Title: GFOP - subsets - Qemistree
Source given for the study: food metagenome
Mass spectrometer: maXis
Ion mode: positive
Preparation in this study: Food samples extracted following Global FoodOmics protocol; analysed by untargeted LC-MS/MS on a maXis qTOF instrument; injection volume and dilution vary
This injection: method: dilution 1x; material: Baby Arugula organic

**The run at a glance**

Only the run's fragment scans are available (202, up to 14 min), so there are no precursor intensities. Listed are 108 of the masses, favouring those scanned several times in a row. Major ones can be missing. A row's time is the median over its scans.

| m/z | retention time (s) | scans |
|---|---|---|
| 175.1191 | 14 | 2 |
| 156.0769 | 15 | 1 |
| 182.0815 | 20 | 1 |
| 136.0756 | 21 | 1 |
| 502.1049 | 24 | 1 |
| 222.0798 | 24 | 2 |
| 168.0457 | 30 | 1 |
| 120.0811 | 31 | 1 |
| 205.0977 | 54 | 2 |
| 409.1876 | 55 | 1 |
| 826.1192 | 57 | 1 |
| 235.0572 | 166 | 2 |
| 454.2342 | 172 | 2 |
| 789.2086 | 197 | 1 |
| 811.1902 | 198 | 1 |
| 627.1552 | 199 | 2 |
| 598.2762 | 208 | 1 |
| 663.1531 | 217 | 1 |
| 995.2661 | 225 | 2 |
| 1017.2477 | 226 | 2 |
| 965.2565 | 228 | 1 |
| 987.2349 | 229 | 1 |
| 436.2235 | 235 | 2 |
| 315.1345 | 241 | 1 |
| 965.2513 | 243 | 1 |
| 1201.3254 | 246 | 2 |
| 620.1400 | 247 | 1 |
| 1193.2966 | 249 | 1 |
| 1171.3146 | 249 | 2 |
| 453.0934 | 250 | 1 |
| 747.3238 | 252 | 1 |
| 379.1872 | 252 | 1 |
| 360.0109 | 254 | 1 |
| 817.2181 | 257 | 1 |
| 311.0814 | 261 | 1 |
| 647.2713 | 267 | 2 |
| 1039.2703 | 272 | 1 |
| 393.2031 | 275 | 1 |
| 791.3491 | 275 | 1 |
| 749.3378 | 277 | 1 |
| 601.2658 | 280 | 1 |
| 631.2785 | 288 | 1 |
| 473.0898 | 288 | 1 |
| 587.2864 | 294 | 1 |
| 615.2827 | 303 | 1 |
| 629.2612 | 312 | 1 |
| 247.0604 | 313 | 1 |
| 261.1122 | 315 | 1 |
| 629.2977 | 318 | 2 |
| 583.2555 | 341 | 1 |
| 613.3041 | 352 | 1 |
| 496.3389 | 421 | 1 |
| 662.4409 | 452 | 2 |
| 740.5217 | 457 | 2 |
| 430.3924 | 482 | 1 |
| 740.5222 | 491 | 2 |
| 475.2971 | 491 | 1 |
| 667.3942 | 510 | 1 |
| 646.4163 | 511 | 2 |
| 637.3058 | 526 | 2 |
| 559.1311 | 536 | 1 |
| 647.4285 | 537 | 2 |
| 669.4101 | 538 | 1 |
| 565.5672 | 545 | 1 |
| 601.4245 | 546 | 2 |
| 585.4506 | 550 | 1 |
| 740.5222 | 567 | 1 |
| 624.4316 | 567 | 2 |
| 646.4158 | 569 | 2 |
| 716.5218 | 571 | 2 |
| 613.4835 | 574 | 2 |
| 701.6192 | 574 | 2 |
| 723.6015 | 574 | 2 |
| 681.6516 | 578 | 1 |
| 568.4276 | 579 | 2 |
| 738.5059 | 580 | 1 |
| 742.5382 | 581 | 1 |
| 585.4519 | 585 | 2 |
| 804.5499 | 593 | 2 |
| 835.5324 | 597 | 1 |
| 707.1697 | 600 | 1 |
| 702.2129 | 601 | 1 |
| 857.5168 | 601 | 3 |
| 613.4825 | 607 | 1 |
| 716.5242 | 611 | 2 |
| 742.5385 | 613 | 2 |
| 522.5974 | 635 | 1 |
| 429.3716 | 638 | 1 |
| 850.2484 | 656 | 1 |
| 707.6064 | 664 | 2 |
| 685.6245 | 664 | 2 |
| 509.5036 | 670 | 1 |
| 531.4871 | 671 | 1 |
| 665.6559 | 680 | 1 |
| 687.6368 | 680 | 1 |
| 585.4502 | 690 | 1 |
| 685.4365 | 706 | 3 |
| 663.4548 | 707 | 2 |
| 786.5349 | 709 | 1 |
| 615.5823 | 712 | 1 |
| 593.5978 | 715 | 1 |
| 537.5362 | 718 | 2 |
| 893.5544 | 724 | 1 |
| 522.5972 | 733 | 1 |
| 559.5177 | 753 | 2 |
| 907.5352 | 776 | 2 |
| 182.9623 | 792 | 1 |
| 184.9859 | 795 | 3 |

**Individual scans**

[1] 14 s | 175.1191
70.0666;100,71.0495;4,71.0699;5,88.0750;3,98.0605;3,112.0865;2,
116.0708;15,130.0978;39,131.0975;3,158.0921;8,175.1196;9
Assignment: [M+H]+ of C6H14N4O2, probably Arginine, NC(N)=NCCCC(N)C(=O)O.

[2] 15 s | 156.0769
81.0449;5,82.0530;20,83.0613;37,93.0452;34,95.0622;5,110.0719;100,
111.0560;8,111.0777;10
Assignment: C6H9N3O2, seen as [M+H]+. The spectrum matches histidine, NC(Cc1cnc[nH]1)C(=O)O (MSI level 2). (Organic acids and derivatives > Carboxylic acids and derivatives).
Peak formulas, by exact mass: 111.0560 C5H7N2O+ | 110.0719 C5H8N3+ histidine immonium | 93.0452 C5H5N2+ | 83.0613 C4H7N2+ from *Cc1cnc[nH]1 | 81.0449 C4H5N2+ from *Cc1cnc[nH]1

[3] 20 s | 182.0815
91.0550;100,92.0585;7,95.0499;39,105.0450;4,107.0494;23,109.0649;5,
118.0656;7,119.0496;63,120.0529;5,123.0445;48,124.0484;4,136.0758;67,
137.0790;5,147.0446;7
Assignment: C9H11NO3, seen as [M+H]+. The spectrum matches Tyrosine, NC(Cc1ccc(O)cc1)C(=O)O (MSI level 2). Compound class: Carboxylic acids and derivatives.
Peak formulas, by exact mass: 147.0446 C9H7O2+ | 136.0758 C8H10NO+ tyrosine immonium | 123.0445 C7H7O2+ | 119.0496 C8H7O+ | 118.0656 C8H8N+ | 109.0649 C7H9O+ from *Cc1ccc(O)cc1 | 107.0494 C7H7O+ hydroxybenzyl | 95.0499 C6H7O+ from *c1ccc(O)cc1 | 91.0550 C7H7+ benzyl/tropylium

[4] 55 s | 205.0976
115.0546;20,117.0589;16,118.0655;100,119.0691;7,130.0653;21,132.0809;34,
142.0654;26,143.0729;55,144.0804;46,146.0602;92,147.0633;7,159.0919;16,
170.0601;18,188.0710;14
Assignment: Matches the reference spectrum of Tryptophan. Formula C11H12N2O2, ion [M+H]+, structure NC(Cc1c[nH]c2ccccc12)C(=O)O. (Organoheterocyclic compounds / Indoles and derivatives).
Peak formulas, by exact mass: 188.0710 C11H10NO2+ | 170.0601 C11H8NO+ | 159.0919 C10H11N2+ tryptophan immonium | 146.0602 C9H8NO+ | 144.0804 C10H10N+ | 143.0729 C10H9N+• | 142.0654 C10H8N+ | 132.0809 C9H10N+ from *Cc1c[nH]c2ccccc12 | 130.0653 C9H8N+ indolylmethyl (quinolinium) | 118.0655 C8H8N+ from *c1c[nH]c2ccccc12 | 115.0546 C9H7+

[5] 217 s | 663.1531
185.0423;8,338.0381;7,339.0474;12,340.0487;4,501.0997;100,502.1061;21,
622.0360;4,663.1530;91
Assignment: [M+Na]+ of C28H32O17: Isorhamnetin-3,7-di-O-glucoside, COc1cc(-c2oc3cc(OC4OC(CO)C(O)C(O)C4O)cc(O)c3c(=O)c2OC2OC(CO)C(O)C(O)C2O)ccc1O, or an isomer much like it. (p = 0.95). Likely class: Flavonoids.
Possible structures for C28H32O17 [M+Na]+ (probability): Isorhamnetin-3,7-di-O-glucoside, COc1cc(-c2oc3cc(OC4OC(CO)C(O)C(O)C4O)cc(O)c3c(=O)c2OC2OC(CO)C(O)C(O)C2O)ccc1O (11%) | COc1ccc(-c2cc(=O)c3c(O)c(OC4OC(CO)C(O)C(O)C4O)c(O)c(OC4OC(CO)C(O)C(O)C4O)c3o2)cc1 (5%) | COc1cc(-c2oc3cc(O)cc(O)c3c(=O)c2OC2OC(CO)C(O)C(O)C2O)ccc1OC1OC(CO)C(O)C(O)C1O (4%) | something else (80%)
Peak formulas, by exact mass: 663.1530 precursor | 501.0997 C22H22NaO12+ | 339.0474 C16H12NaO7+ | 185.0423 C6H10NaO5+

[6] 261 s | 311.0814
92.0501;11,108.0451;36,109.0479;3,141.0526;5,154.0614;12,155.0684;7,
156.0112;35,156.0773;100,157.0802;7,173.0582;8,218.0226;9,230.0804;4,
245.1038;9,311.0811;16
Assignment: [M+H]+ of C12H14N4O4S, probably Sulfadimethoxine, COc1cc(NS(=O)(=O)c2ccc(N)cc2)nc(OC)n1. (p = 0.79). Likely class: Benzene and substituted derivatives.
Possible structures for C12H14N4O4S [M+H]+ (probability): Sulfadimethoxine, COc1cc(NS(=O)(=O)c2ccc(N)cc2)nc(OC)n1 (79%) | sulphamoprine, COc1cc(OC)nc(NS(=O)(=O)c2ccc(N)cc2)n1 (9%) | Sulfadoxine, COc1ncnc(NS(=O)(=O)c2ccc(N)cc2)c1OC (5%) | something else (7%)
Peak formulas, by exact mass: 311.0811 precursor | 245.1038 C12H13N4O2+ | 218.0226 C6H8N3O4S+ from *S(=O)(=O)Nc1cc(OC)nc(OC)n1 | 156.0773 C6H10N3O2+ from *Nc1cc(OC)nc(OC)n1 | 156.0112 C6H6NO2S+ from *S(=O)(=O)c1ccc(N)cc1 | 154.0614 C6H8N3O2+ from *Nc1cc(OC)nc(OC)n1 | 108.0451 C6H6NO+ | 92.0501 C6H6N+ from *c1ccc(N)cc1

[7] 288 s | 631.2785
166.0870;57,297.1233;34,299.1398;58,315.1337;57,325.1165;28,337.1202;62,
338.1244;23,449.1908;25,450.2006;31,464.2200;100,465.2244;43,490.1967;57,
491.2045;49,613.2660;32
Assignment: [M+H]+ of C34H38N4O8; a weak lead is Brassica napus non-fluorescent chlorophyll catabolite 3, C=CC1=C(C)C(Cc2[nH]c(C3c4[nH]c(Cc5[nH]c(C=O)c(C)c5CCO)c(C)c4C(=O)C3C(=O)O)c(CCC(=O)O)c2C)NC1=O or something close to it. (p = 0.50). Likely class: Tetrapyrroles and derivatives.
Possible structures for C34H38N4O8 [M+H]+ (probability): Brassica napus non-fluorescent chlorophyll catabolite 3, C=CC1=C(C)C(Cc2[nH]c(C3c4[nH]c(Cc5[nH]c(C=O)c(C)c5CCO)c(C)c4C(=O)C3C(=O)O)c(CCC(=O)O)c2C)NC1=O (42%) | something else (58%)
Peak formulas, by exact mass: 613.2660 C34H37N4O7+ | 491.2045 C27H29N3O6+• | 490.1967 C27H28N3O6+ | 464.2200 C26H30N3O5+ | 450.2006 C22H30N2O8+• | 449.1908 C22H29N2O8+ | 337.1202 C19H17N2O4+ | 315.1337 C17H19N2O4+ | 299.1398 C17H19N2O3+ | 297.1233 C17H17N2O3+ | 166.0870 C9H12NO2+

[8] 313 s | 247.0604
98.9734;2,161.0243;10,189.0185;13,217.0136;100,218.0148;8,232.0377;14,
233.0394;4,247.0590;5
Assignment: [M+H]+ of C13H10O5, probably Isopimpinellin, COc1c2ccoc2c(OC)c2oc(=O)ccc12. (p = 0.81). Likely class: Coumarins and derivatives.
Possible structures for C13H10O5 [M+H]+ (probability): Isopimpinellin, COc1c2ccoc2c(OC)c2oc(=O)ccc12 (81%) | 4,9-dimethoxyfuro[2,3-g]chromen-6-one, COc1c2ccc(=O)oc2c(OC)c2ccoc12 (3%) | something else (16%)
Peak formulas, by exact mass: 247.0590 precursor | 232.0377 C12H8O5+• | 161.0243 C9H5O3+

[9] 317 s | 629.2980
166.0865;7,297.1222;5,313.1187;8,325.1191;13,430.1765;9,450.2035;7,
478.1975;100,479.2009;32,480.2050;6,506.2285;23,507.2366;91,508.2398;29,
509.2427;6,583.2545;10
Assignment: [M+H]+ of C35H40N4O7; best candidate, uncertain: C=CC1=C(C)C(CC2=NC(=C3c4[nH]c(Cc5[nH]c(C=O)c(C)c5CC)c(C)c4C(=O)C3C(=O)OC)C(CCC(=O)O)C2C)NC1=O. (p = 0.64). Likely class: Tetrapyrroles and derivatives.
Possible structures for C35H40N4O7 [M+H]+ (probability): C=CC1=C(C)C(CC2=NC(=C3c4[nH]c(Cc5[nH]c(C=O)c(C)c5CC)c(C)c4C(=O)C3C(=O)OC)C(CCC(=O)O)C2C)NC1=O (64%) | something else (36%)
Peak formulas, by exact mass: 583.2545 C33H35N4O6+ | 507.2366 C30H35O7+ | 506.2285 C28H32N3O6+ | 478.1975 C26H28N3O6+ | 450.2035 C25H28N3O5+ | 430.1765 C25H24N3O4+ | 325.1191 C18H17N2O4+ | 313.1187 C17H17N2O4+ | 166.0865 C9H12NO2+

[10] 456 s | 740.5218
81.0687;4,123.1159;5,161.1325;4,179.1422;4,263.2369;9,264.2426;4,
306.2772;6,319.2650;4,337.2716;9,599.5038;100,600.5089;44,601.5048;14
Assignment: PE 36:4, C41H74NO8P, [M+H]+; phosphatidylethanolamine by its class-specific fragments.
Peak formulas, by exact mass: 599.5038 C39H67O4+ | 263.2369 C18H31O+ | 161.1325 C12H17+

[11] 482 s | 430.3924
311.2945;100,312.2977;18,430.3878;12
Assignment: [M]+ of C25H52NO4; a weak lead is bis(2-hydroxyethyl)-methyl-(2-octadecanoyloxyethyl)azanium, CCCCCCCCCCCCCCCCCC(=O)OCC[N+](C)(CCO)CCO or something close to it. (p = 0.62).
Peak formulas, by exact mass: 430.3878 precursor | 311.2945 C20H39O2+

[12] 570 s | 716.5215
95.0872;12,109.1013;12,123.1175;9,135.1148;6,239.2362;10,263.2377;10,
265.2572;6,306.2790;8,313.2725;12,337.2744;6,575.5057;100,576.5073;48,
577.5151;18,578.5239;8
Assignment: Fragments are those of a phosphatidylethanolamine. Mass fits PE 34:2, C39H74NO8P, as [M+H]+. Only the total of carbons and double bonds is known.
Peak formulas, by exact mass: 575.5057 C37H67O4+ | 337.2744 C21H37O3+ | 306.2790 C20H36NO+ | 263.2377 C18H31O+ | 239.2362 C16H31O+ | 123.1175 C9H15+ | 109.1013 C8H13+

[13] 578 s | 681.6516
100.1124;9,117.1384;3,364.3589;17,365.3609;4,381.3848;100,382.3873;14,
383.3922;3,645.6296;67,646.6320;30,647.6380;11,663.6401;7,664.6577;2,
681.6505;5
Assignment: [M+H]+ of C42H84N2O4; a weak lead is CCCCCCC(O)CCCCCCCCCCC(=O)NCCCCCCNC(=O)CCCCCCCCCCC(O)CCCCCC or something close to it. (p = 0.51). Likely class: Fatty Acyls.
Peak formulas, by exact mass: 681.6505 precursor | 663.6401 C42H83N2O3+ | 645.6296 C42H81N2O2+ | 381.3848 C24H49N2O+ | 364.3589 C24H46NO+ | 100.1124 C6H14N+

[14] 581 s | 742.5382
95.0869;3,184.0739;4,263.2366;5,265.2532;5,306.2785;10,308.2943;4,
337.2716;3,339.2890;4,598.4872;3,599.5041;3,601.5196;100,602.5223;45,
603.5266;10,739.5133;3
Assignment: Level 3: PE 36:3 | C41H76NO8P | [M+H]+.
Peak formulas, by exact mass: 601.5196 C39H69O4+ | 339.2890 C21H39O3+ | 308.2943 C20H38NO+ | 306.2785 C20H36NO+ | 265.2532 C18H33O+ | 263.2366 C18H31O+

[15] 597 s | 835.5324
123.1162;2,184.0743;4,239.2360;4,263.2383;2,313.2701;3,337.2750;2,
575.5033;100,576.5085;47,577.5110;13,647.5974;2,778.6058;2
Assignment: A weak lead: PI 34:2, C43H79O13P, [M+H]+. (p = 0.64).
Peak formulas, by exact mass: 575.5033 C37H67O4+

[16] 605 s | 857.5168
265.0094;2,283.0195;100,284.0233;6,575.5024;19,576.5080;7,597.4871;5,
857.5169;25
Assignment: Elutes with scan 15, and the two masses fit one molecule, C43H79O13P, as [M+H]+ there and [M+Na]+ here. The ion is then C43H79NaO13P+.
Peak formulas, by exact mass: 857.5169 precursor | 283.0195 C6H13NaO9P+

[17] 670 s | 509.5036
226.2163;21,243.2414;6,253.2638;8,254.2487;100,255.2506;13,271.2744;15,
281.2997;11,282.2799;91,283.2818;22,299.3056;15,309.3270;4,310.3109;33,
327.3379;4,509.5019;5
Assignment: [M+H]+ of C32H64N2O2; a weak lead is N-[2-(tetradecanoylamino)ethyl]hexadecanamide, CCCCCCCCCCCCCCCC(=O)NCCNC(=O)CCCCCCCCCCCCC or something close to it. (p = 0.50). Likely class: Fatty Acyls.
Peak formulas, by exact mass: 509.5019 precursor | 310.3109 C20H40NO+ | 309.3270 C20H41N2+ | 299.3056 C18H39N2O+ | 282.2799 C18H36NO+ | 271.2744 C16H35N2O+ | 254.2487 C16H32NO+ | 253.2638 C16H33N2+ | 226.2163 C14H28NO+

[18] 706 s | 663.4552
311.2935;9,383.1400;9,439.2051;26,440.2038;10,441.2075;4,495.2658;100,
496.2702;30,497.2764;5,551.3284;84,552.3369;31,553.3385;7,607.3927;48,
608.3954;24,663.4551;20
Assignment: Putatively Tris(2,4-di-tert-butylphenyl)phosphate (C42H63O4P, [M+H]+): CC(C)(C)c1ccc(OP(=O)(Oc2ccc(C(C)(C)C)cc2C(C)(C)C)Oc2ccc(C(C)(C)C)cc2C(C)(C)C)c(C(C)(C)C)c1. Class: Organic acids and derivatives > Organic phosphoric acids and derivatives.
Peak formulas, by exact mass: 663.4551 precursor | 607.3927 C38H56O4P+ | 552.3369 C34H49O4P+• | 551.3284 C34H48O4P+ | 495.2658 C30H40O4P+ | 439.2051 C26H32O4P+ | 383.1400 C22H24O4P+

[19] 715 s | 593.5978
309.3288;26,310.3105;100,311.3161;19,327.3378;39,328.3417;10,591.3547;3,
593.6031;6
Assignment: Likely CCCCCCCCCCCCCCCCCC(=O)NCCNC(=O)CCCCCCCCCCCCCCCCC or a close isomer (C38H76N2O2, [M+H]+). (p = 0.75). Likely class: Fatty Acyls.
Peak formulas, by exact mass: 593.6031 precursor | 327.3378 C20H43N2O+ | 310.3105 C20H40NO+ | 309.3288 C20H41N2+

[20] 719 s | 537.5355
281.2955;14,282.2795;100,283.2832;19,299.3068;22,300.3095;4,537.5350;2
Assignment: [M+H]+ of C34H68N2O2; a weak lead is N-[2-(hexadecanoylamino)ethyl]hexadecanamide, CCCCCCCCCCCCCCCC(=O)NCCNC(=O)CCCCCCCCCCCCCCC or something close to it. (p = 0.68). Likely class: Fatty Acyls.
Peak formulas, by exact mass: 537.5350 precursor | 299.3068 C18H39N2O+ | 282.2795 C18H36NO+ | 281.2955 C18H37N2+

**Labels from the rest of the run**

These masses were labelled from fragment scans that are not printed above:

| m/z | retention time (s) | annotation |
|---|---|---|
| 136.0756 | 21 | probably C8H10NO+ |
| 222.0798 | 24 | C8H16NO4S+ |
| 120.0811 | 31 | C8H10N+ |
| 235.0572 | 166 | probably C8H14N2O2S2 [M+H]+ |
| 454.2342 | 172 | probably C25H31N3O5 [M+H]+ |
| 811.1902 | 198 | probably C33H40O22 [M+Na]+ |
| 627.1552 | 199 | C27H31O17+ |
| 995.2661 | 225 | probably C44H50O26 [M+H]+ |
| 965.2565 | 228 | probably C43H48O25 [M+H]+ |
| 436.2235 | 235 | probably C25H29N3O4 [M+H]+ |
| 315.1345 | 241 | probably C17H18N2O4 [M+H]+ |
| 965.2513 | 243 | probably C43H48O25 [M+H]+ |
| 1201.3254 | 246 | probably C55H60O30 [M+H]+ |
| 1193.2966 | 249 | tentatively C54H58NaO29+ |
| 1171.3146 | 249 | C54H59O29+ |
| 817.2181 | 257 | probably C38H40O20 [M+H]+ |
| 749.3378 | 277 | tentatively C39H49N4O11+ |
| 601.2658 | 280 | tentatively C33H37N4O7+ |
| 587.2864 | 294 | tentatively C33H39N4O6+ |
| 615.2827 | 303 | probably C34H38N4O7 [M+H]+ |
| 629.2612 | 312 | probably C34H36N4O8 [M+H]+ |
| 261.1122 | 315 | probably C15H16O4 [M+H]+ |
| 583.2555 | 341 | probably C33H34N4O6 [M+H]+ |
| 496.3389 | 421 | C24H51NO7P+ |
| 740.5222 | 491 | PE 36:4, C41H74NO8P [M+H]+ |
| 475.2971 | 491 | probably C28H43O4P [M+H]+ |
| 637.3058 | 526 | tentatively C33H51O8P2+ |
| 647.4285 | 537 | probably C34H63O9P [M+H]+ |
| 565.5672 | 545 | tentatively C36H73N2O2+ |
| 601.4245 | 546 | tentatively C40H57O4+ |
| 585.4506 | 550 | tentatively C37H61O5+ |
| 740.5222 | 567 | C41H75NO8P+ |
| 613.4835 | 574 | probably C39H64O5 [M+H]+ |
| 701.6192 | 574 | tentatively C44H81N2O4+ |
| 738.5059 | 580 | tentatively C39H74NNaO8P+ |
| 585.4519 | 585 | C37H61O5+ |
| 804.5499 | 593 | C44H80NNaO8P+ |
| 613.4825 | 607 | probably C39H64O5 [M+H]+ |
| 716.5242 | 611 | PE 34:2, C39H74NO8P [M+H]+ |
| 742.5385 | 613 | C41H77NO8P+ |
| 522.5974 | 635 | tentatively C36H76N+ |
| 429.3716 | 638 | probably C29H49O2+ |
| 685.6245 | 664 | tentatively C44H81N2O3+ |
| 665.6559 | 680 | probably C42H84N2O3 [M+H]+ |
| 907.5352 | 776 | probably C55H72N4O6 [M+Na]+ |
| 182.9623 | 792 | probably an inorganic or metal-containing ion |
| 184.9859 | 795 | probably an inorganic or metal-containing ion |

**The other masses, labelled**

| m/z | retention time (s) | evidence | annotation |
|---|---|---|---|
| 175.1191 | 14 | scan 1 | likely Arginine, C6H14N4O2 [M+H]+ |
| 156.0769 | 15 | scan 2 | putatively histidine, C6H9N3O2 [M+H]+ |
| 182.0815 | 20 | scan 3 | putatively Tyrosine, C9H11NO3 [M+H]+ |
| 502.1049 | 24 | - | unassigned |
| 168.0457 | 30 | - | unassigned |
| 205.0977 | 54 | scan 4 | putatively Tryptophan, C11H12N2O2 [M+H]+ |
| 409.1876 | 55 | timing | probably [2M+H]+ of the molecule that gives 205.0977 (putatively Tryptophan) |
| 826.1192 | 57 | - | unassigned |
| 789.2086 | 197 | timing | probably [M+H]+ of the molecule that gives 811.1902 (C33H40O22) |
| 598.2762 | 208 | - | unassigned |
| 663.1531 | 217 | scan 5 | Isorhamnetin-3,7-di-O-glucoside or an isomer, C28H32O17 [M+Na]+ |
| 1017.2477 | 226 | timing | probably [M+Na]+ of the molecule that gives 995.2661 (C44H50O26) |
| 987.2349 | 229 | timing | probably [M+Na]+ of the molecule that gives 965.2565 (C43H48O25) |
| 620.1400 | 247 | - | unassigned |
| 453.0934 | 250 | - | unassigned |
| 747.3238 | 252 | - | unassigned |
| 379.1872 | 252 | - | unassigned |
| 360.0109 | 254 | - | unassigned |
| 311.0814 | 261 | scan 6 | likely Sulfadimethoxine, C12H14N4O4S [M+H]+, often an added standard |
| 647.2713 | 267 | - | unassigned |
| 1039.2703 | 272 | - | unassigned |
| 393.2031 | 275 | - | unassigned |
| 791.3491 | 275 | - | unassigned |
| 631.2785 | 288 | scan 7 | tentatively Brassica napus non-fluorescent chlorophyll catabolite 3 or an isomer, C34H38N4O8 [M+H]+ |
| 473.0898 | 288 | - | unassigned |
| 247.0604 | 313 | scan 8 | likely Isopimpinellin, C13H10O5 [M+H]+ |
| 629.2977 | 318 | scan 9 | tentatively C=CC1=C(C)C(CC2=NC(=C3c4[nH]c(Cc5[nH]c(C=O)c(C)c5CC)c(C)c4C(=O)C3C(=O)OC)C(CCC(=O)O)C2C)NC1=O, C35H40N4O7 [M+H]+ |
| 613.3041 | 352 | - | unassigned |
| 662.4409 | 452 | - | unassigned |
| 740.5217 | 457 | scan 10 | PE 36:4, C41H74NO8P [M+H]+ |
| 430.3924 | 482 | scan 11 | tentatively bis(2-hydroxyethyl)-methyl-(2-octadecanoyloxyethyl)azanium or an isomer, C25H52NO4 [M]+, usually a lab contaminant |
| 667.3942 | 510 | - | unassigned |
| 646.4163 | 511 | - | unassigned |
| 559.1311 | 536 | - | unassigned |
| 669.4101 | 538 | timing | probably [M+Na]+ of the molecule that gives 647.4285 (C34H63O9P) |
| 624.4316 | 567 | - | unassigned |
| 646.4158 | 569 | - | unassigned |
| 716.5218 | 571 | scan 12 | PE 34:2, C39H74NO8P [M+H]+ |
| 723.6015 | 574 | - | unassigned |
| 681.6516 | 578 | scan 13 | tentatively CCCCCCC(O)CCCCCCCCCCC(=O)NCCCCCCNC(=O)CCCCCCCCCCC(O)CCCCCC or an isomer, C42H84N2O4 [M+H]+, usually a lab contaminant |
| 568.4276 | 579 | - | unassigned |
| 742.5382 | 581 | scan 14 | PE 36:3, C41H76NO8P [M+H]+ |
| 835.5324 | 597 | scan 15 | tentatively PI 34:2, C43H79O13P [M+H]+ |
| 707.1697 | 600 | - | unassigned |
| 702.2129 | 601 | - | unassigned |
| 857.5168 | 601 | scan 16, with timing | probably [M+Na]+ of the molecule that gives 835.5324 (tentatively PI 34:2) |
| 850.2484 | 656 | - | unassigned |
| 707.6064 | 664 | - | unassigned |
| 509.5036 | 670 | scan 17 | tentatively N-[2-(tetradecanoylamino)ethyl]hexadecanamide or an isomer, C32H64N2O2 [M+H]+, usually a lab contaminant |
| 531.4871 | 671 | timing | probably [M+Na]+ of the molecule that gives 509.5036 (C32H64N2O2), usually a lab contaminant |
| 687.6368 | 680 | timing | probably [M+Na]+ of the molecule that gives 665.6559 (C42H84N2O3) |
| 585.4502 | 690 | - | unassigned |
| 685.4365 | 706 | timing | probably [M+Na]+ of the molecule that gives 663.4548 (putatively Tris(2,4-di-tert-butylphenyl)phosphate), usually a lab contaminant |
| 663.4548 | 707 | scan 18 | putatively Tris(2,4-di-tert-butylphenyl)phosphate, C42H63O4P [M+H]+, usually a lab contaminant |
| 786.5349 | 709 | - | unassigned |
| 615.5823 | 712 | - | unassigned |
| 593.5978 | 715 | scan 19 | likely CCCCCCCCCCCCCCCCCC(=O)NCCNC(=O)CCCCCCCCCCCCCCCCC or an isomer, C38H76N2O2 [M+H]+, usually a lab contaminant |
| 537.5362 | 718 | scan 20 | tentatively N-[2-(hexadecanoylamino)ethyl]hexadecanamide or an isomer, C34H68N2O2 [M+H]+, usually a lab contaminant |
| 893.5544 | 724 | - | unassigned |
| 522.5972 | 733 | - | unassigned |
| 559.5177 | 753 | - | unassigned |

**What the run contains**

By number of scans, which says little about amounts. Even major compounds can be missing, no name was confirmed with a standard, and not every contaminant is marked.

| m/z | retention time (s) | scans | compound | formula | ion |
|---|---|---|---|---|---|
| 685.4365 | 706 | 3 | putatively Tris(2,4-di-tert-butylphenyl)phosphate, usually a lab contaminant | C42H63O4P | probably [M+Na]+ |
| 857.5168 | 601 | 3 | tentatively PI 34:2 | C43H79O13P | probably [M+Na]+ |
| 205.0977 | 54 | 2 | putatively Tryptophan | C11H12N2O2 | [M+H]+ |
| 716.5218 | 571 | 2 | PE 34:2 | C39H74NO8P | [M+H]+ |
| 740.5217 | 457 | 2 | PE 36:4 | C41H74NO8P | [M+H]+ |
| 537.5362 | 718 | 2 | tentatively N-[2-(hexadecanoylamino)ethyl]hexadecanamide or an isomer, usually a lab contaminant | C34H68N2O2 | [M+H]+ |
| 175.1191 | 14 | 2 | likely Arginine | C6H14N4O2 | [M+H]+ |
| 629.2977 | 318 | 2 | tentatively C=CC1=C(C)C(CC2=NC(=C3c4[nH]c(Cc5[nH]c(C=O)c(C)c5CC)c(C)c4C(=O)C3C(=O)OC)C(CCC(=O)O)C2C)NC1=O | C35H40N4O7 | [M+H]+ |
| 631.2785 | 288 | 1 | tentatively Brassica napus non-fluorescent chlorophyll catabolite 3 or an isomer | C34H38N4O8 | [M+H]+ |
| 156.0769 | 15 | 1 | putatively histidine | C6H9N3O2 | [M+H]+ |
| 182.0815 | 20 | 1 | putatively Tyrosine | C9H11NO3 | [M+H]+ |
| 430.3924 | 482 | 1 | tentatively bis(2-hydroxyethyl)-methyl-(2-octadecanoyloxyethyl)azanium or an isomer, usually a lab contaminant | C25H52NO4 | [M]+ |
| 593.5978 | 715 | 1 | likely CCCCCCCCCCCCCCCCCC(=O)NCCNC(=O)CCCCCCCCCCCCCCCCC or an isomer, usually a lab contaminant | C38H76N2O2 | [M+H]+ |
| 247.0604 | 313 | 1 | likely Isopimpinellin | C13H10O5 | [M+H]+ |
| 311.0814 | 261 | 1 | likely Sulfadimethoxine, often an added standard | C12H14N4O4S | [M+H]+ |
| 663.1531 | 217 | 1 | Isorhamnetin-3,7-di-O-glucoside or an isomer | C28H32O17 | [M+Na]+ |
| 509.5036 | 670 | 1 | tentatively N-[2-(tetradecanoylamino)ethyl]hexadecanamide or an isomer, usually a lab contaminant | C32H64N2O2 | [M+H]+ |
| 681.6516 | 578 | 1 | tentatively CCCCCCC(O)CCCCCCCCCCC(=O)NCCCCCCNC(=O)CCCCCCCCCCC(O)CCCCCC or an isomer, usually a lab contaminant | C42H84N2O4 | [M+H]+ |
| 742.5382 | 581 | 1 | PE 36:3 | C41H76NO8P | [M+H]+ |